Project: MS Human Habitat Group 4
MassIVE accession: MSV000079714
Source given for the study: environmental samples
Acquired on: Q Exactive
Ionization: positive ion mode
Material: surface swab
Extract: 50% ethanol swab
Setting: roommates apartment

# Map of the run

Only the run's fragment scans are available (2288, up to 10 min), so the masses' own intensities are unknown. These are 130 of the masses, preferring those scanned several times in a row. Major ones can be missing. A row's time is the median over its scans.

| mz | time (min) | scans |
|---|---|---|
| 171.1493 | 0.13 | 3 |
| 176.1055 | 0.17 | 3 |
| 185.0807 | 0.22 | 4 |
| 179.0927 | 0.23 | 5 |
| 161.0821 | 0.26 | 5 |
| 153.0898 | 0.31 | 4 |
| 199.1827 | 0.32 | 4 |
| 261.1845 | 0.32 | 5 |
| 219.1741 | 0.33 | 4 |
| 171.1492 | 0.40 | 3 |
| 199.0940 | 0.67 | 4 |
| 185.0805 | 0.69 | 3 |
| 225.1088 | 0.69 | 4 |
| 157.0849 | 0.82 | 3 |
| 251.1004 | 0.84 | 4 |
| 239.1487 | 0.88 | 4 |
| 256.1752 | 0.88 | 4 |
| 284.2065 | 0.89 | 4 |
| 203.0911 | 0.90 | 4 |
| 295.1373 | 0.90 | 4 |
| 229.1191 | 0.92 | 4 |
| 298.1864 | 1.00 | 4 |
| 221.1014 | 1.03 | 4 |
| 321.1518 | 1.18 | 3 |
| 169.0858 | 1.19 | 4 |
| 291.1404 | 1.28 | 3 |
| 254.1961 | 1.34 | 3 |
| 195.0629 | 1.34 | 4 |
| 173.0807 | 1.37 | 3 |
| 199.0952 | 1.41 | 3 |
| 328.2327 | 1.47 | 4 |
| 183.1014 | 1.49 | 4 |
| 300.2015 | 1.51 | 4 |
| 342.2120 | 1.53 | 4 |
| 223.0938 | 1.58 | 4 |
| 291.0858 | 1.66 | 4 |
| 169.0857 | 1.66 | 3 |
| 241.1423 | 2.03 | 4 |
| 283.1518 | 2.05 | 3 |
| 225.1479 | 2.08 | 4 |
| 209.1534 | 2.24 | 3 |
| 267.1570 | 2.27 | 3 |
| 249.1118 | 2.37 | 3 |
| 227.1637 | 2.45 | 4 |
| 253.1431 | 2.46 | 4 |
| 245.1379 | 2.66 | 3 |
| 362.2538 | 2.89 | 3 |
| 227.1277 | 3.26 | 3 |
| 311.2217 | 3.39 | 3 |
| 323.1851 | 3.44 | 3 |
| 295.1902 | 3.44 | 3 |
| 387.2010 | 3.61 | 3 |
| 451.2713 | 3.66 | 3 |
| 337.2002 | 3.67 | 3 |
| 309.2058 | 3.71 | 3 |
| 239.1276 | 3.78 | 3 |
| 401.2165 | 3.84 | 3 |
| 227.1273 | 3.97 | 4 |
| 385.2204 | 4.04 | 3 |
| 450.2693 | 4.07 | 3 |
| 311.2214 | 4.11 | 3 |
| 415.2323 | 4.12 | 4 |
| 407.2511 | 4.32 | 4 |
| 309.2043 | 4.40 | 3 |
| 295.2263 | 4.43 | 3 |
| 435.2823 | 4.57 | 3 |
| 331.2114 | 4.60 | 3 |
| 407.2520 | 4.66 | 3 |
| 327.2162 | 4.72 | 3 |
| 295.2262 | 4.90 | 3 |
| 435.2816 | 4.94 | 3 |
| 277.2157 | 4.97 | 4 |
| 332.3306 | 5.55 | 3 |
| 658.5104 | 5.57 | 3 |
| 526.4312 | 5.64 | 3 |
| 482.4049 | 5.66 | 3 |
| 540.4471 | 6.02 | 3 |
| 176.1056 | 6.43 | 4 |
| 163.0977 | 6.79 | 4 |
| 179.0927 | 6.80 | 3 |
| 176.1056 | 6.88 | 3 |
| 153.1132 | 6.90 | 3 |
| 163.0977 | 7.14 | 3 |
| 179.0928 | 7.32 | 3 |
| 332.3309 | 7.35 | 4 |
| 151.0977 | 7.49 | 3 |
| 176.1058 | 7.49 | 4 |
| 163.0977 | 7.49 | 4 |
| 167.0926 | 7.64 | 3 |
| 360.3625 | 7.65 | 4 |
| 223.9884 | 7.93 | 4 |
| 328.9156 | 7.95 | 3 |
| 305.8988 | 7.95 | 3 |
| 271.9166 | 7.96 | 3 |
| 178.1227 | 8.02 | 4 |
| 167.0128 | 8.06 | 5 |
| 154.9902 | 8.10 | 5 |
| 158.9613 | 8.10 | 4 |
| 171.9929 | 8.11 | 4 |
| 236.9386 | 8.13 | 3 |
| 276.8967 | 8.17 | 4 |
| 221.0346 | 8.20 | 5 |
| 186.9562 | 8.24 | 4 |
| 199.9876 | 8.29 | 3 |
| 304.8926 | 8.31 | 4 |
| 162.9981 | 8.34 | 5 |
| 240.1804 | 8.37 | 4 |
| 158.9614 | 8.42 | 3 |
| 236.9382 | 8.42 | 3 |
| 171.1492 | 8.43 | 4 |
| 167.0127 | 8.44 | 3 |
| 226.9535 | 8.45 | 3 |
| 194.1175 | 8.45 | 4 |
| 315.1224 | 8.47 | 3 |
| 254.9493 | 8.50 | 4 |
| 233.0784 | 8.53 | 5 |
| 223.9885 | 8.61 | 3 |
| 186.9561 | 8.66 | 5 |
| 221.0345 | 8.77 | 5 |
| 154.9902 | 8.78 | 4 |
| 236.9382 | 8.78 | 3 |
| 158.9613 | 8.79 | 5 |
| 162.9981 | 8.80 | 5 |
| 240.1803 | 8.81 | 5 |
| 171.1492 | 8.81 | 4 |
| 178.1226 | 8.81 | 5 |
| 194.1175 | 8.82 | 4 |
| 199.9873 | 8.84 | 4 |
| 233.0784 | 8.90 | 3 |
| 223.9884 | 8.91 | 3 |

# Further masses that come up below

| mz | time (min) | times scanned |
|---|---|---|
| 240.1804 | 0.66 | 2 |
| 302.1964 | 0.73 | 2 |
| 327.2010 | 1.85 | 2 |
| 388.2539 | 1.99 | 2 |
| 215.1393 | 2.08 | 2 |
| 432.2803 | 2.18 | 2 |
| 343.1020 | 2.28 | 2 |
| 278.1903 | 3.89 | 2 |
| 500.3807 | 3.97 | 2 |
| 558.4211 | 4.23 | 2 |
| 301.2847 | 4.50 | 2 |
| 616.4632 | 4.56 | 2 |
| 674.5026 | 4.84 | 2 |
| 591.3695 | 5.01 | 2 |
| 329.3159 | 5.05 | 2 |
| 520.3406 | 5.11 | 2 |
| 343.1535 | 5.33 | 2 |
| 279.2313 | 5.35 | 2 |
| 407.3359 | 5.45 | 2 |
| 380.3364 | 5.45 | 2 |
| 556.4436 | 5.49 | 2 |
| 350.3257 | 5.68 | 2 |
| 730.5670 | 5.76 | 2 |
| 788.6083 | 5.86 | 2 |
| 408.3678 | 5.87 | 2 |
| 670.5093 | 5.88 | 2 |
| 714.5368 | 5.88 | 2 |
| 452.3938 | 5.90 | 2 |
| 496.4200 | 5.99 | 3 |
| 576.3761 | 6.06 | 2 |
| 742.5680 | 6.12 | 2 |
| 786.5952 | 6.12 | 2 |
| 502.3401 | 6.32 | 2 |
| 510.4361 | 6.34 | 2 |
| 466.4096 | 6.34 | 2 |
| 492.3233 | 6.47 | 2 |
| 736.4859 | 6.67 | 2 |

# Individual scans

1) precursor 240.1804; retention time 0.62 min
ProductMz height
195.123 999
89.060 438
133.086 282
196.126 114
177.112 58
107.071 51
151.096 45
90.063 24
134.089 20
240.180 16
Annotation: Likely 3,6,9,12-Tetraoxatetradecan-1-ol, CCOCCOCCOCCOCCO (C10H22O5, [M+NH4]+). Confidence 0.73. Likely class: Organooxygen compounds.
Assigned peaks:
- 89.060 C4H9O2+
- 107.071 C4H11O3+ (*OCCOCCO)
- 151.096 C6H15O4+ (*OCCOCCOCCO)
- 177.112 C8H17O4+
- 195.123 C8H19O5+ loss of C2H7N
- 240.180 precursor
Chance of each structure for C10H22O5 [M+NH4]+:
- 3,6,9,12-Tetraoxatetradecan-1-ol, CCOCCOCCOCCOCCO: 73%
- other: 27%

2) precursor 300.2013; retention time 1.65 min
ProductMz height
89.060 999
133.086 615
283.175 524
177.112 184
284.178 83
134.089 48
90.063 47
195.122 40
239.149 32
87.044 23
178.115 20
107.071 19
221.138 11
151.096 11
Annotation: Hexaethylene glycol, OCCOCCOCCOCCOCCOCCO; C12H26O7, [M+NH4]+. No standard was run. Confidence 0.94. Likely class: Organooxygen compounds.
Assigned peaks:
- 89.060 C4H9O2+ (*CCOCCO)
- 283.175 C12H27O7+ loss of NH3
Chance of each structure for C12H26O7 [M+NH4]+:
- Hexaethylene glycol, OCCOCCOCCOCCOCCOCCO: 94%
- other: 6%

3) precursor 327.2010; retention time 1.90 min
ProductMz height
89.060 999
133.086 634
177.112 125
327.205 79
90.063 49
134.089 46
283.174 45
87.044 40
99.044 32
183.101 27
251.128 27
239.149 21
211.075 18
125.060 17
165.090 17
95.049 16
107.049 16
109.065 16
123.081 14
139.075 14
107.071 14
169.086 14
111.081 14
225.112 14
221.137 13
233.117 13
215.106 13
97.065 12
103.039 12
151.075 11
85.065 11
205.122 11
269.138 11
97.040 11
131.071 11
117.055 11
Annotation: heptaethylene glycol, OCCOCCOCCOCCOCCOCCOCCO; C14H30O8, [M+H]+. No standard was run. Confidence 0.94. Likely class: Organooxygen compounds.
Assigned peaks:
- 87.044 C4H7O2+
- 89.060 C4H9O2+ (*CCOCCO)
- 177.112 C8H17O4+ (*CCOCCOCCOCCO)
- 283.174 C12H27O7+ loss of C2H4O
- 327.205 precursor
Chance of each structure for C14H30O8 [M+H]+:
- heptaethylene glycol, OCCOCCOCCOCCOCCOCCOCCO: 94%
- other: 6%

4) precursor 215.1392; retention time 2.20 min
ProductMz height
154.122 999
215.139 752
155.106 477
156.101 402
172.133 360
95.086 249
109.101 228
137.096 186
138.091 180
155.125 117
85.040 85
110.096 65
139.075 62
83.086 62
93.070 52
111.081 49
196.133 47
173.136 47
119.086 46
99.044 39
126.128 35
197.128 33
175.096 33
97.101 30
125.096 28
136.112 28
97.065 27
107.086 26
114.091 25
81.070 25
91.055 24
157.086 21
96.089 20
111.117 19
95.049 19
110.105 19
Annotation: Tentatively Dethiobiotin, CC1NC(=O)NC1CCCCCC(=O)O (C10H18N2O3, [M+H]+). Confidence 0.69.
Assigned peaks:
- 83.086 C6H11+
- 85.040 C3H5N2O+
- 93.070 C7H9+
- 95.086 C7H11+
- 109.101 C8H13+
- 110.096 C7H12N+
- 111.081 C7H11O+
- 119.086 C9H11+
- 137.096 C9H13O+ loss of CH6N2O2
- 138.091 C8H12NO+ loss of C2H7NO2
- 139.075 C8H11O2+ loss of C2H8N2O
- 154.122 C9H16NO+ loss of CH3NO2
- 155.106 C9H15O2+ loss of CH4N2O
- 172.133 C9H18NO2+ loss of HNCO
- 215.139 precursor
Chance of each structure for C10H18N2O3 [M+H]+:
- Dethiobiotin, CC1NC(=O)NC1CCCCCC(=O)O: 69%
- other: 31%

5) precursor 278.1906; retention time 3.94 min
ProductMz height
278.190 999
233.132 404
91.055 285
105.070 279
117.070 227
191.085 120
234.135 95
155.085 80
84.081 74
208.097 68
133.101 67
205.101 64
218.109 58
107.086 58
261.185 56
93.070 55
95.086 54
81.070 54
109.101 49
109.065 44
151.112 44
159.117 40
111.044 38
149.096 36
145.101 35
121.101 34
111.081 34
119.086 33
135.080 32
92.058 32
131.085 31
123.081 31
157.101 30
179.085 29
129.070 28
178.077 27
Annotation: C20H23N, [M+H]+: Amitriptyline or an isomer (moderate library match). C(C=C1c2ccccc2CCc2ccccc21)CN(C)C. Belongs to Benzenoids > Dibenzocycloheptenes.
Assigned peaks:
- 84.081 C5H10N+
- 91.055 C7H7+
- 105.070 C8H9+
- 117.070 C9H9+
- 129.070 C10H9+
- 155.085 C12H11+
- 179.085 C14H11+ loss of C6H13N
- 191.085 C15H11+ loss of C5H13N
- 205.101 C16H13+ loss of C4H11N
- 218.109 C17H14+•
- 233.132 C18H17+ loss of C2H7N
- 278.190 precursor

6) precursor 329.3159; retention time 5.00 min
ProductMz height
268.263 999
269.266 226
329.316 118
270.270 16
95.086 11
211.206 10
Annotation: Tentatively N,N-dimethyl-3-(tetradecanoylamino)propan-1-amine oxide, CCCCCCCCCCCCCC(=O)NCCC[N+](C)(C)[O-] or a related isomer (C19H40N2O2, [M+H]+). Confidence 0.62. Likely class: Fatty Acyls.
Assigned peaks:
- 268.263 C17H34NO+ loss of C2H7NO
- 329.316 precursor

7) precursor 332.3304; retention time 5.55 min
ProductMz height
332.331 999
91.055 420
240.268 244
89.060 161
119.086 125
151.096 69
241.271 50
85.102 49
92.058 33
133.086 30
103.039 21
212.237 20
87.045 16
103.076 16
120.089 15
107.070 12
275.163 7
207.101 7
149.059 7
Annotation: [M]+ of C23H42N: Benzyl-dimethyl-tetradecylammonium, CCCCCCCCCCCCCC[N+](C)(C)Cc1ccccc1, or an isomer much like it. Confidence 0.92. Likely class: Benzene and substituted derivatives.
Assigned peaks:
- 85.102 C6H13+
- 91.055 C7H7+
- 119.086 C9H11+
- 212.237 C14H30N+
- 240.268 C16H34N+ loss of C7H8
- 332.331 precursor

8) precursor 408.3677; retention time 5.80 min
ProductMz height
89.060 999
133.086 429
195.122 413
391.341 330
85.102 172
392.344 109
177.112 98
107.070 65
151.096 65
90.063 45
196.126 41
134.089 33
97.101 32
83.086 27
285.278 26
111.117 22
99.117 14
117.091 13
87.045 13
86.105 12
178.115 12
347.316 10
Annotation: Tentatively 2-[2-[2-(2-tetradecoxyethoxy)ethoxy]ethoxy]ethanol, CCCCCCCCCCCCCCOCCOCCOCCOCCO or a related isomer (C22H46O5, [M+NH4]+). Confidence 0.69. Likely class: Organooxygen compounds.
Assigned peaks:
- 85.102 C6H13+
- 107.070 C4H11O3+
- 151.096 C6H15O4+
- 195.122 C8H19O5+
- 391.341 C22H47O5+ loss of NH3

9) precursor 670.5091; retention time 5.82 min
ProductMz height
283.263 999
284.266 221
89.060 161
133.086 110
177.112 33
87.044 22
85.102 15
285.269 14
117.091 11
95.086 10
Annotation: Likely CCCCCCCCCCCCCCCC(=O)OCCOCCOCCOCCOCCOCCOCCOCCOCCO or a close isomer (C34H68O11, [M+NH4]+). Confidence 0.71. Likely class: Fatty Acyls.
Assigned peaks:
- 89.060 C4H9O2+
- 283.263 C18H35O2+

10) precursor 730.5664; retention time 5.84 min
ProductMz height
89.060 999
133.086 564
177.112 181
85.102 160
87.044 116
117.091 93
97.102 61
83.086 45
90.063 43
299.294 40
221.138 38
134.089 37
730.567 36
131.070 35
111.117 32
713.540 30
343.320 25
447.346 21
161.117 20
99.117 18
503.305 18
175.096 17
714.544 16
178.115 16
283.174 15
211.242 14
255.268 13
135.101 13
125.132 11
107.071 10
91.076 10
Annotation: Tentatively CCCCCCCCCCCCCCCOCCOCCOCCOCCOCCOCCOCCOCCOCCOCCOCCO or a related isomer (C37H76O12, [M+NH4]+). Confidence 0.52. Likely class: Organooxygen compounds.
Assigned peaks:
- 83.086 C6H11+
- 85.102 C6H13+
- 87.044 C4H7O2+
- 89.060 C4H9O2+
- 97.102 C7H13+
- 117.091 C6H13O2+
- 177.112 C8H17O4+
- 299.294 C19H39O2+
- 730.567 precursor
Chance of each structure for C37H76O12 [M+NH4]+:
- CCCCCCCCCCCCCCCOCCOCCOCCOCCOCCOCCOCCOCCOCCOCCOCCO: 41%
- other: 59%

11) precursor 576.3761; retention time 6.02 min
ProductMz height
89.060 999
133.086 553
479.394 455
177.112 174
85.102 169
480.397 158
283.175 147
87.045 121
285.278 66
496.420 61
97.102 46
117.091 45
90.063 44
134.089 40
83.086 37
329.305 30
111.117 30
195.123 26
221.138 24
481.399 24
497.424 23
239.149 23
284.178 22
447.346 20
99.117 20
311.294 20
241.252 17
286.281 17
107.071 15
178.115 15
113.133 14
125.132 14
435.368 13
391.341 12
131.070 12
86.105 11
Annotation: Tentatively CCCCCCCCCCCCCCOCCOCCOCCOCCOCCOCCOS(=O)(=O)O or a related isomer (C26H54O10S, [M+NH4]+). Confidence 0.54. Likely class: Organic sulfuric acids and derivatives.
Assigned peaks:
- 85.102 C6H13+
- 87.045 C4H7O2+
- 89.060 C4H9O2+
- 97.102 C7H13+
- 117.091 C6H13O2+
- 177.112 C8H17O4+
- 283.175 C12H27O7+
- 285.278 C18H37O2+
- 479.394 C26H55O7+ loss of H3NO3S

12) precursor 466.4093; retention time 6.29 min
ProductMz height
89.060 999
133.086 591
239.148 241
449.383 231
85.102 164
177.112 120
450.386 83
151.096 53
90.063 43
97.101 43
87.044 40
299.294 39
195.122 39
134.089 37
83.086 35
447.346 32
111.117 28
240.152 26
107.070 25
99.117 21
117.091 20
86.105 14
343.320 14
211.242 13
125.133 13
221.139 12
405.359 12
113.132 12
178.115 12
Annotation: Tentatively CCCCCCCCCCCCCCCOCCOCCOCCOCCOCCO or a related isomer (C25H52O6, [M+NH4]+). Confidence 0.54. Likely class: Organooxygen compounds.
Assigned peaks:
- 85.102 C6H13+
- 97.101 C7H13+
- 151.096 C6H15O4+
- 239.148 C10H23O6+
- 449.383 C25H53O6+ loss of NH3

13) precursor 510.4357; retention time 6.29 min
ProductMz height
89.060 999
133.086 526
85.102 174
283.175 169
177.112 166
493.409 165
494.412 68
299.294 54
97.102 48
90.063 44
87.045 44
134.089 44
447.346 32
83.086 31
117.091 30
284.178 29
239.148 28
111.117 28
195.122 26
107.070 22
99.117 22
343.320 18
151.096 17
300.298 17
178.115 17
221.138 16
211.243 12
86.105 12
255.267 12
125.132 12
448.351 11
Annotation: Tentatively CCCCCCCCCCCCCCCOCCOCCOCCOCCOCCOCCO or a related isomer (C27H56O7, [M+NH4]+). Confidence 0.51. Likely class: Organooxygen compounds.
Assigned peaks:
- 85.102 C6H13+
- 87.045 C4H7O2+
- 97.102 C7H13+
- 283.175 C12H27O7+
- 493.409 C27H57O7+ loss of NH3

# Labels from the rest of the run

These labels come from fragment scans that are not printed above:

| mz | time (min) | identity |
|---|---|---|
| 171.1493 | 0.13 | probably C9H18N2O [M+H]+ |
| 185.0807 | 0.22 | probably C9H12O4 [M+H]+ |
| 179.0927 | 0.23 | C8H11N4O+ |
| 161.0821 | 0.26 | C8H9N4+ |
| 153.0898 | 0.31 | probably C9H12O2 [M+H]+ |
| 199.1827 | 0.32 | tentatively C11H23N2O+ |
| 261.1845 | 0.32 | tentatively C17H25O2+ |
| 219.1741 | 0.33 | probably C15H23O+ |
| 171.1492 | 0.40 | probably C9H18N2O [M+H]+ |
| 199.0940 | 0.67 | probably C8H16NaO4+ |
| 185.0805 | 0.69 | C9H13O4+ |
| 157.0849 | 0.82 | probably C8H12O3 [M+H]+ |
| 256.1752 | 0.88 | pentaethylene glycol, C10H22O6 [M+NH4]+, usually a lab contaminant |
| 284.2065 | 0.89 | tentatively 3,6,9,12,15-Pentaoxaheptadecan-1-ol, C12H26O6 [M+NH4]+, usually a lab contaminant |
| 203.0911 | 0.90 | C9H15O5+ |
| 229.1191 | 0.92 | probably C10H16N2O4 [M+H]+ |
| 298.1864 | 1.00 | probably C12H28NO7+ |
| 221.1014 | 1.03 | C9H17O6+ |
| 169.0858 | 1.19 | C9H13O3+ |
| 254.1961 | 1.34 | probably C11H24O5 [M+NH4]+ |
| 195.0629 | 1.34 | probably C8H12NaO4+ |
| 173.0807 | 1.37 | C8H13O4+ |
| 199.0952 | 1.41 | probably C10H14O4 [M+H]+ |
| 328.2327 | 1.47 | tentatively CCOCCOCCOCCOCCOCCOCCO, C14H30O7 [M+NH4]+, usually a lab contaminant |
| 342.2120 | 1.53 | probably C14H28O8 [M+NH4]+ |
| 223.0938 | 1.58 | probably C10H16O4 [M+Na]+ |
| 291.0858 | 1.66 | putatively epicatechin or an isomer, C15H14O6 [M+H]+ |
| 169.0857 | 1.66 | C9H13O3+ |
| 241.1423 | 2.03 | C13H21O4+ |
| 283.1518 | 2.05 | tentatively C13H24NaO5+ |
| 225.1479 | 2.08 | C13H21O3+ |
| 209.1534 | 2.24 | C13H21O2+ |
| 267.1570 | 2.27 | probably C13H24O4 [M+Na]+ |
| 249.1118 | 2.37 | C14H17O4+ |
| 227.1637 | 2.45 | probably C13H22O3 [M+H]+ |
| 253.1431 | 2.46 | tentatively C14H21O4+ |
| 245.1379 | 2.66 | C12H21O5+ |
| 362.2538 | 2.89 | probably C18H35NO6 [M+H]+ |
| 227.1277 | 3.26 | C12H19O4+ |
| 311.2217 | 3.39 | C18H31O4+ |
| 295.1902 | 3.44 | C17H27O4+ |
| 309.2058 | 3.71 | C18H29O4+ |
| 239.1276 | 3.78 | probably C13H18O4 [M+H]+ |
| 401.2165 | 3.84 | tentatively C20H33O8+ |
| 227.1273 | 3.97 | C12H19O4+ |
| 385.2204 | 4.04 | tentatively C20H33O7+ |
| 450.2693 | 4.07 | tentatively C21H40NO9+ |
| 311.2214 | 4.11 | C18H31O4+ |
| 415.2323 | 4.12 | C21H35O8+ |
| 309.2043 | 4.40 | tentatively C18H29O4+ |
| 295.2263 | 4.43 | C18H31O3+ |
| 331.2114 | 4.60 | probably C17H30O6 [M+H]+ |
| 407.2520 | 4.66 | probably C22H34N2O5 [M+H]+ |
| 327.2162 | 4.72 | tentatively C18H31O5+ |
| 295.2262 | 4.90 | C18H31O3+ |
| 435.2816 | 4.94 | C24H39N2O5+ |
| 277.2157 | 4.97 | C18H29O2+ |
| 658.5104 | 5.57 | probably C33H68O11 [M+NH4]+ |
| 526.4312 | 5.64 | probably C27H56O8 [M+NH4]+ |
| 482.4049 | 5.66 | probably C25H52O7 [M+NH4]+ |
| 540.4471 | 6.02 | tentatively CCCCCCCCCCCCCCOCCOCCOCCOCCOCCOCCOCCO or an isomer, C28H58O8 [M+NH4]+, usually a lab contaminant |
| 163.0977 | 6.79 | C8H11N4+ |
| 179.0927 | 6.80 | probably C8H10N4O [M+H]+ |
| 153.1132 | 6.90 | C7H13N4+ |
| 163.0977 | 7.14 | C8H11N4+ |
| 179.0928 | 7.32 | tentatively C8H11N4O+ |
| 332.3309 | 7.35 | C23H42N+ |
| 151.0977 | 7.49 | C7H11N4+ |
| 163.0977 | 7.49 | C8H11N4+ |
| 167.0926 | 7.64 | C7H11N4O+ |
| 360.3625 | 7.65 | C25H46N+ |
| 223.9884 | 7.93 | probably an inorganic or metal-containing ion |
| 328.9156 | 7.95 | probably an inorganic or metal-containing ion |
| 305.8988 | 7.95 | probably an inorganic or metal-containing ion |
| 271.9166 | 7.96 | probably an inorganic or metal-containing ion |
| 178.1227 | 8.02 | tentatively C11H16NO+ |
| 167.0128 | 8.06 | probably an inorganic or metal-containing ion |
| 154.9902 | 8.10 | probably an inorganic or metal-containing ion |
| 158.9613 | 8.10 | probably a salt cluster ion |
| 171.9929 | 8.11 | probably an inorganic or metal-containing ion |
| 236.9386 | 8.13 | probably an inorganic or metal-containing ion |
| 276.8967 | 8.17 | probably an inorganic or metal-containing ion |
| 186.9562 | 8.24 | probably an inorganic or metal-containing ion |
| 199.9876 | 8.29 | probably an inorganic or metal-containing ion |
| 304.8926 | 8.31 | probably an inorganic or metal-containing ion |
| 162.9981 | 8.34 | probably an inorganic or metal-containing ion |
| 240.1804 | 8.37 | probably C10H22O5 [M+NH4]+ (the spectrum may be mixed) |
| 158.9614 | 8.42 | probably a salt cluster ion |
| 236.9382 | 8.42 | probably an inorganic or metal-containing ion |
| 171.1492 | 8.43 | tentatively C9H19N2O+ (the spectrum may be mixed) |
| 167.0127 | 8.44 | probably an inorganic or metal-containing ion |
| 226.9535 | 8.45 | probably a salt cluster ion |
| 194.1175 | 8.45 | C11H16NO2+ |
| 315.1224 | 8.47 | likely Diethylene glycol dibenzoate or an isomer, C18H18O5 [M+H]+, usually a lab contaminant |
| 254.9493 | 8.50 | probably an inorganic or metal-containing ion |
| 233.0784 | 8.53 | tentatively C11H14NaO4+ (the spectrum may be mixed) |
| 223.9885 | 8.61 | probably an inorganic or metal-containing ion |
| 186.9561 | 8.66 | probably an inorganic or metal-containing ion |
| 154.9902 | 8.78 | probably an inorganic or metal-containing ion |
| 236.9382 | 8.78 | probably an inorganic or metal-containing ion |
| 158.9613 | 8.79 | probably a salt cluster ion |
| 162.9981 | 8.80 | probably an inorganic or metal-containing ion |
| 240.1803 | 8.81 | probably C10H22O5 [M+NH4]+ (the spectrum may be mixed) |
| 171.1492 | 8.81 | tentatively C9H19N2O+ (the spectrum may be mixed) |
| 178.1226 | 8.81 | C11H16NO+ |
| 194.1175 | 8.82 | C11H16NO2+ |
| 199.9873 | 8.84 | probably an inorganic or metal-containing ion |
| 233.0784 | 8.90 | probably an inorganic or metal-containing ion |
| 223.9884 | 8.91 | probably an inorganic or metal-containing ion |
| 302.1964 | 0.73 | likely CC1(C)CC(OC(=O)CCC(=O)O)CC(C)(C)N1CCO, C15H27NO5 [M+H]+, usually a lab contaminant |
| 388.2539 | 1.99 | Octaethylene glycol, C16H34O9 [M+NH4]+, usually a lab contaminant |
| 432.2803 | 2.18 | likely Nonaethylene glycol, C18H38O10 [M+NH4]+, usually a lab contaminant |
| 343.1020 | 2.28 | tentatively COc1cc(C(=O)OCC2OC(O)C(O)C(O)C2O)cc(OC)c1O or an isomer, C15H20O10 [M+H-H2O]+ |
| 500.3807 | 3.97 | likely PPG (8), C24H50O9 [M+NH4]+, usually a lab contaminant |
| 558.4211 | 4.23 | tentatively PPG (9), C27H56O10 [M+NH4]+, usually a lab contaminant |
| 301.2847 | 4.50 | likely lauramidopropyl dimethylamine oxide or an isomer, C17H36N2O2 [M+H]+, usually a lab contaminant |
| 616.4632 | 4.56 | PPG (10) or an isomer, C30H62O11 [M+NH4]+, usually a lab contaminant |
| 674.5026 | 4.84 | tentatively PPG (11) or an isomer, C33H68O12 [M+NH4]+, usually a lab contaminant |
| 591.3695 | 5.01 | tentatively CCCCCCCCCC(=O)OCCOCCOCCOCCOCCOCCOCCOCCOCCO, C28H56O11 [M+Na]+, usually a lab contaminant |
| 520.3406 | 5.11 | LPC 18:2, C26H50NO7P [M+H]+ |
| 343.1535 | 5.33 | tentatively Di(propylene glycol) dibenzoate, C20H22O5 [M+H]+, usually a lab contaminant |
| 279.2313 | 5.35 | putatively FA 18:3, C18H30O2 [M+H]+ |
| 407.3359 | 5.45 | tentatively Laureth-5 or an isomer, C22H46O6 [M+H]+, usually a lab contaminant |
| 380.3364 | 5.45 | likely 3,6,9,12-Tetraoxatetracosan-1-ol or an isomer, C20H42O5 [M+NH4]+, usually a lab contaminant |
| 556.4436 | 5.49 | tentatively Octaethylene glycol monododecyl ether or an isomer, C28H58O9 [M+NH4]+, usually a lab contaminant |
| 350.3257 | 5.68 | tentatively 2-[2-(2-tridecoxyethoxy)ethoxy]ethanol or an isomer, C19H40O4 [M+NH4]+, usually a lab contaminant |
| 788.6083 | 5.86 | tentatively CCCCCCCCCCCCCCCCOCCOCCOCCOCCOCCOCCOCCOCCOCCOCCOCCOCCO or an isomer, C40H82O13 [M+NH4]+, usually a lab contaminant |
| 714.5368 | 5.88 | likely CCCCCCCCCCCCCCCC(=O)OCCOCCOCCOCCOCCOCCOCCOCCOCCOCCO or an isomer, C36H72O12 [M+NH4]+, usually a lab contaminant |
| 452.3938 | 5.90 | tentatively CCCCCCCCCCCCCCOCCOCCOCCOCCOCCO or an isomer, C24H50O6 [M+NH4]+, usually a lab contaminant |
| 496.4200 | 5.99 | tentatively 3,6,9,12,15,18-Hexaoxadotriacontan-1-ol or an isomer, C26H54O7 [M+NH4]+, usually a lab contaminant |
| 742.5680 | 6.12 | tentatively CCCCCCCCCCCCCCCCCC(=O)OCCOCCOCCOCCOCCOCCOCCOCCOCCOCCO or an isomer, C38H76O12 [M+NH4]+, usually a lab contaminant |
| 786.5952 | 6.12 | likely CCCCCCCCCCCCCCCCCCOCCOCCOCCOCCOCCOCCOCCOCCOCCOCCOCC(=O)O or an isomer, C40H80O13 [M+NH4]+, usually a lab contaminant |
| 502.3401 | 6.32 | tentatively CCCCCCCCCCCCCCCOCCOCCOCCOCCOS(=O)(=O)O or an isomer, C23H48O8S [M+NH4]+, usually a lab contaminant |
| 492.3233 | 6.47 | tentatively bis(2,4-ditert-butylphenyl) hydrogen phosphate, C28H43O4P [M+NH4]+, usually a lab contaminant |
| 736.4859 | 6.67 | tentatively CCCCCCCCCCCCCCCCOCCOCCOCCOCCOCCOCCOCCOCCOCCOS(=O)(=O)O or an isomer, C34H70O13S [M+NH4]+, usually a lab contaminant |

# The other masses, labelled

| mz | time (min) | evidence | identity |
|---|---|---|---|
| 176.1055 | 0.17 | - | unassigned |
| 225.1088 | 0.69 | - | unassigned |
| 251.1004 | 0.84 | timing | probably [M+Na]+ of the molecule that gives 229.1191 (C10H16N2O4) |
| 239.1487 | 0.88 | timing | probably [M+H]+ of the molecule that gives 256.1752 (pentaethylene glycol), usually a lab contaminant |
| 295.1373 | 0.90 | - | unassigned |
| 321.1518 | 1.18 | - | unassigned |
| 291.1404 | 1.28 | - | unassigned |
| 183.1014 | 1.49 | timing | probably [M+H-H2O]+ of the molecule that gives 223.0938 (C10H16O4) |
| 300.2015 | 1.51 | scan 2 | Hexaethylene glycol, C12H26O7 [M+NH4]+, usually a lab contaminant |
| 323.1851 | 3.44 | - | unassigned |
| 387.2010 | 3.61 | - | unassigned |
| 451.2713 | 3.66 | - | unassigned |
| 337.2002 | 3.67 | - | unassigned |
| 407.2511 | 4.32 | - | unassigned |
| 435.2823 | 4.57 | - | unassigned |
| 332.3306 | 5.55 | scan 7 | Benzyl-dimethyl-tetradecylammonium or an isomer, C23H42N [M]+, usually a lab contaminant |
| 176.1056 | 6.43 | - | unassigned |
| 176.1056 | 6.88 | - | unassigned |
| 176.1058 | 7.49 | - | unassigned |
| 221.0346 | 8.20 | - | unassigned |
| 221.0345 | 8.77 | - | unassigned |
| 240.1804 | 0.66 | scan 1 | likely 3,6,9,12-Tetraoxatetradecan-1-ol, C10H22O5 [M+NH4]+, usually a lab contaminant |
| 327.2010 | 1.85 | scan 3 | heptaethylene glycol, C14H30O8 [M+H]+, usually a lab contaminant |
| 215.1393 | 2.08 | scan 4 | tentatively Dethiobiotin, C10H18N2O3 [M+H]+ |
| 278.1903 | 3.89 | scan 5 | tentatively Amitriptyline or an isomer, C20H23N [M+H]+ |
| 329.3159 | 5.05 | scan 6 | tentatively N,N-dimethyl-3-(tetradecanoylamino)propan-1-amine oxide or an isomer, C19H40N2O2 [M+H]+, usually a lab contaminant |
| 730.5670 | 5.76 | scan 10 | tentatively CCCCCCCCCCCCCCCOCCOCCOCCOCCOCCOCCOCCOCCOCCOCCOCCO or an isomer, C37H76O12 [M+NH4]+, usually a lab contaminant |
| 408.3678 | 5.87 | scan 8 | tentatively 2-[2-[2-(2-tetradecoxyethoxy)ethoxy]ethoxy]ethanol or an isomer, C22H46O5 [M+NH4]+, usually a lab contaminant |
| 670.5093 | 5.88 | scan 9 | likely CCCCCCCCCCCCCCCC(=O)OCCOCCOCCOCCOCCOCCOCCOCCOCCO or an isomer, C34H68O11 [M+NH4]+, usually a lab contaminant |
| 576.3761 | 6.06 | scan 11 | tentatively CCCCCCCCCCCCCCOCCOCCOCCOCCOCCOCCOS(=O)(=O)O or an isomer, C26H54O10S [M+NH4]+, usually a lab contaminant |
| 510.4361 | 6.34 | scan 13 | tentatively CCCCCCCCCCCCCCCOCCOCCOCCOCCOCCOCCO or an isomer, C27H56O7 [M+NH4]+, usually a lab contaminant |
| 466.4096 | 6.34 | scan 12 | tentatively CCCCCCCCCCCCCCCOCCOCCOCCOCCOCCO or an isomer, C25H52O6 [M+NH4]+, usually a lab contaminant |

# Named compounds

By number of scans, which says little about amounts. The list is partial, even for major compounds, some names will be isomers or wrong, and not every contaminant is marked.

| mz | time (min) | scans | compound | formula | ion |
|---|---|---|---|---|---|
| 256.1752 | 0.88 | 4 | pentaethylene glycol, usually a lab contaminant | C10H22O6 | [M+NH4]+ |
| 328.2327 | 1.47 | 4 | tentatively CCOCCOCCOCCOCCOCCOCCO, usually a lab contaminant | C14H30O7 | [M+NH4]+ |
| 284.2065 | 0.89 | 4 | tentatively 3,6,9,12,15-Pentaoxaheptadecan-1-ol, usually a lab contaminant | C12H26O6 | [M+NH4]+ |
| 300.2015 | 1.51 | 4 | Hexaethylene glycol, usually a lab contaminant | C12H26O7 | [M+NH4]+ |
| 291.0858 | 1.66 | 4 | putatively epicatechin or an isomer | C15H14O6 | [M+H]+ |
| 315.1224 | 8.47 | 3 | likely Diethylene glycol dibenzoate or an isomer, usually a lab contaminant | C18H18O5 | [M+H]+ |
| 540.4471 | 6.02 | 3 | tentatively CCCCCCCCCCCCCCOCCOCCOCCOCCOCCOCCOCCO or an isomer, usually a lab contaminant | C28H58O8 | [M+NH4]+ |
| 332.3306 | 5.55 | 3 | Benzyl-dimethyl-tetradecylammonium or an isomer, usually a lab contaminant | C23H42N | [M]+ |
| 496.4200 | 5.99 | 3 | tentatively 3,6,9,12,15,18-Hexaoxadotriacontan-1-ol or an isomer, usually a lab contaminant | C26H54O7 | [M+NH4]+ |
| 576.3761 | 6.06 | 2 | tentatively CCCCCCCCCCCCCCOCCOCCOCCOCCOCCOCCOS(=O)(=O)O or an isomer, usually a lab contaminant | C26H54O10S | [M+NH4]+ |
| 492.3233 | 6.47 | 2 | tentatively bis(2,4-ditert-butylphenyl) hydrogen phosphate, usually a lab contaminant | C28H43O4P | [M+NH4]+ |
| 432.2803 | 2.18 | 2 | likely Nonaethylene glycol, usually a lab contaminant | C18H38O10 | [M+NH4]+ |
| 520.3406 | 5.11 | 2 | LPC 18:2 | C26H50NO7P | [M+H]+ |
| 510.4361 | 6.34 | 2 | tentatively CCCCCCCCCCCCCCCOCCOCCOCCOCCOCCOCCO or an isomer, usually a lab contaminant | C27H56O7 | [M+NH4]+ |
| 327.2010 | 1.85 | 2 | heptaethylene glycol, usually a lab contaminant | C14H30O8 | [M+H]+ |
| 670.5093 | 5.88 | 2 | likely CCCCCCCCCCCCCCCC(=O)OCCOCCOCCOCCOCCOCCOCCOCCOCCO or an isomer, usually a lab contaminant | C34H68O11 | [M+NH4]+ |
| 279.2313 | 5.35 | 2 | putatively FA 18:3 | C18H30O2 | [M+H]+ |
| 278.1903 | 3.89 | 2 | tentatively Amitriptyline or an isomer | C20H23N | [M+H]+ |
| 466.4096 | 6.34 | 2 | tentatively CCCCCCCCCCCCCCCOCCOCCOCCOCCOCCO or an isomer, usually a lab contaminant | C25H52O6 | [M+NH4]+ |
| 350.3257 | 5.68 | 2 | tentatively 2-[2-(2-tridecoxyethoxy)ethoxy]ethanol or an isomer, usually a lab contaminant | C19H40O4 | [M+NH4]+ |
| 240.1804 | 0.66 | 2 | likely 3,6,9,12-Tetraoxatetradecan-1-ol, usually a lab contaminant | C10H22O5 | [M+NH4]+ |
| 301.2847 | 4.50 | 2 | likely lauramidopropyl dimethylamine oxide or an isomer, usually a lab contaminant | C17H36N2O2 | [M+H]+ |
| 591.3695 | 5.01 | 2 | tentatively CCCCCCCCCC(=O)OCCOCCOCCOCCOCCOCCOCCOCCOCCO, usually a lab contaminant | C28H56O11 | [M+Na]+ |
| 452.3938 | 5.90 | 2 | tentatively CCCCCCCCCCCCCCOCCOCCOCCOCCOCCO or an isomer, usually a lab contaminant | C24H50O6 | [M+NH4]+ |
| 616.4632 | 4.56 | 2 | PPG (10) or an isomer, usually a lab contaminant | C30H62O11 | [M+NH4]+ |
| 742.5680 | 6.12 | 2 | tentatively CCCCCCCCCCCCCCCCCC(=O)OCCOCCOCCOCCOCCOCCOCCOCCOCCOCCO or an isomer, usually a lab contaminant | C38H76O12 | [M+NH4]+ |
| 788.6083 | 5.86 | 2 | tentatively CCCCCCCCCCCCCCCCOCCOCCOCCOCCOCCOCCOCCOCCOCCOCCOCCOCCO or an isomer, usually a lab contaminant | C40H82O13 | [M+NH4]+ |
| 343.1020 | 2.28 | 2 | tentatively COc1cc(C(=O)OCC2OC(O)C(O)C(O)C2O)cc(OC)c1O or an isomer | C15H20O10 | [M+H-H2O]+ |
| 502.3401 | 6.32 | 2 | tentatively CCCCCCCCCCCCCCCOCCOCCOCCOCCOS(=O)(=O)O or an isomer, usually a lab contaminant | C23H48O8S | [M+NH4]+ |
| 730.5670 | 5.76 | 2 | tentatively CCCCCCCCCCCCCCCOCCOCCOCCOCCOCCOCCOCCOCCOCCOCCOCCO or an isomer, usually a lab contaminant | C37H76O12 | [M+NH4]+ |
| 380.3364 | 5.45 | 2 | likely 3,6,9,12-Tetraoxatetracosan-1-ol or an isomer, usually a lab contaminant | C20H42O5 | [M+NH4]+ |
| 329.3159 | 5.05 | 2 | tentatively N,N-dimethyl-3-(tetradecanoylamino)propan-1-amine oxide or an isomer, usually a lab contaminant | C19H40N2O2 | [M+H]+ |
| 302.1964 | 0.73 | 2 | likely CC1(C)CC(OC(=O)CCC(=O)O)CC(C)(C)N1CCO, usually a lab contaminant | C15H27NO5 | [M+H]+ |
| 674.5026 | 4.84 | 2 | tentatively PPG (11) or an isomer, usually a lab contaminant | C33H68O12 | [M+NH4]+ |
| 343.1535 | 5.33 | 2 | tentatively Di(propylene glycol) dibenzoate, usually a lab contaminant | C20H22O5 | [M+H]+ |
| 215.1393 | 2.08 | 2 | tentatively Dethiobiotin | C10H18N2O3 | [M+H]+ |
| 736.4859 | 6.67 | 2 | tentatively CCCCCCCCCCCCCCCCOCCOCCOCCOCCOCCOCCOCCOCCOCCOS(=O)(=O)O or an isomer, usually a lab contaminant | C34H70O13S | [M+NH4]+ |
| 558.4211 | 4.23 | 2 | tentatively PPG (9), usually a lab contaminant | C27H56O10 | [M+NH4]+ |
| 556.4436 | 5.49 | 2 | tentatively Octaethylene glycol monododecyl ether or an isomer, usually a lab contaminant | C28H58O9 | [M+NH4]+ |
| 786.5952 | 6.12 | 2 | likely CCCCCCCCCCCCCCCCCCOCCOCCOCCOCCOCCOCCOCCOCCOCCOCCOCC(=O)O or an isomer, usually a lab contaminant | C40H80O13 | [M+NH4]+ |
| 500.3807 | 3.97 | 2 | likely PPG (8), usually a lab contaminant | C24H50O9 | [M+NH4]+ |
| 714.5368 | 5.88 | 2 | likely CCCCCCCCCCCCCCCC(=O)OCCOCCOCCOCCOCCOCCOCCOCCOCCOCCO or an isomer, usually a lab contaminant | C36H72O12 | [M+NH4]+ |
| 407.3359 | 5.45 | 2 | tentatively Laureth-5 or an isomer, usually a lab contaminant | C22H46O6 | [M+H]+ |
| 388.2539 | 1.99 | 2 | Octaethylene glycol, usually a lab contaminant | C16H34O9 | [M+NH4]+ |
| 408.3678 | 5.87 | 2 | tentatively 2-[2-[2-(2-tetradecoxyethoxy)ethoxy]ethoxy]ethanol or an isomer, usually a lab contaminant | C22H46O5 | [M+NH4]+ |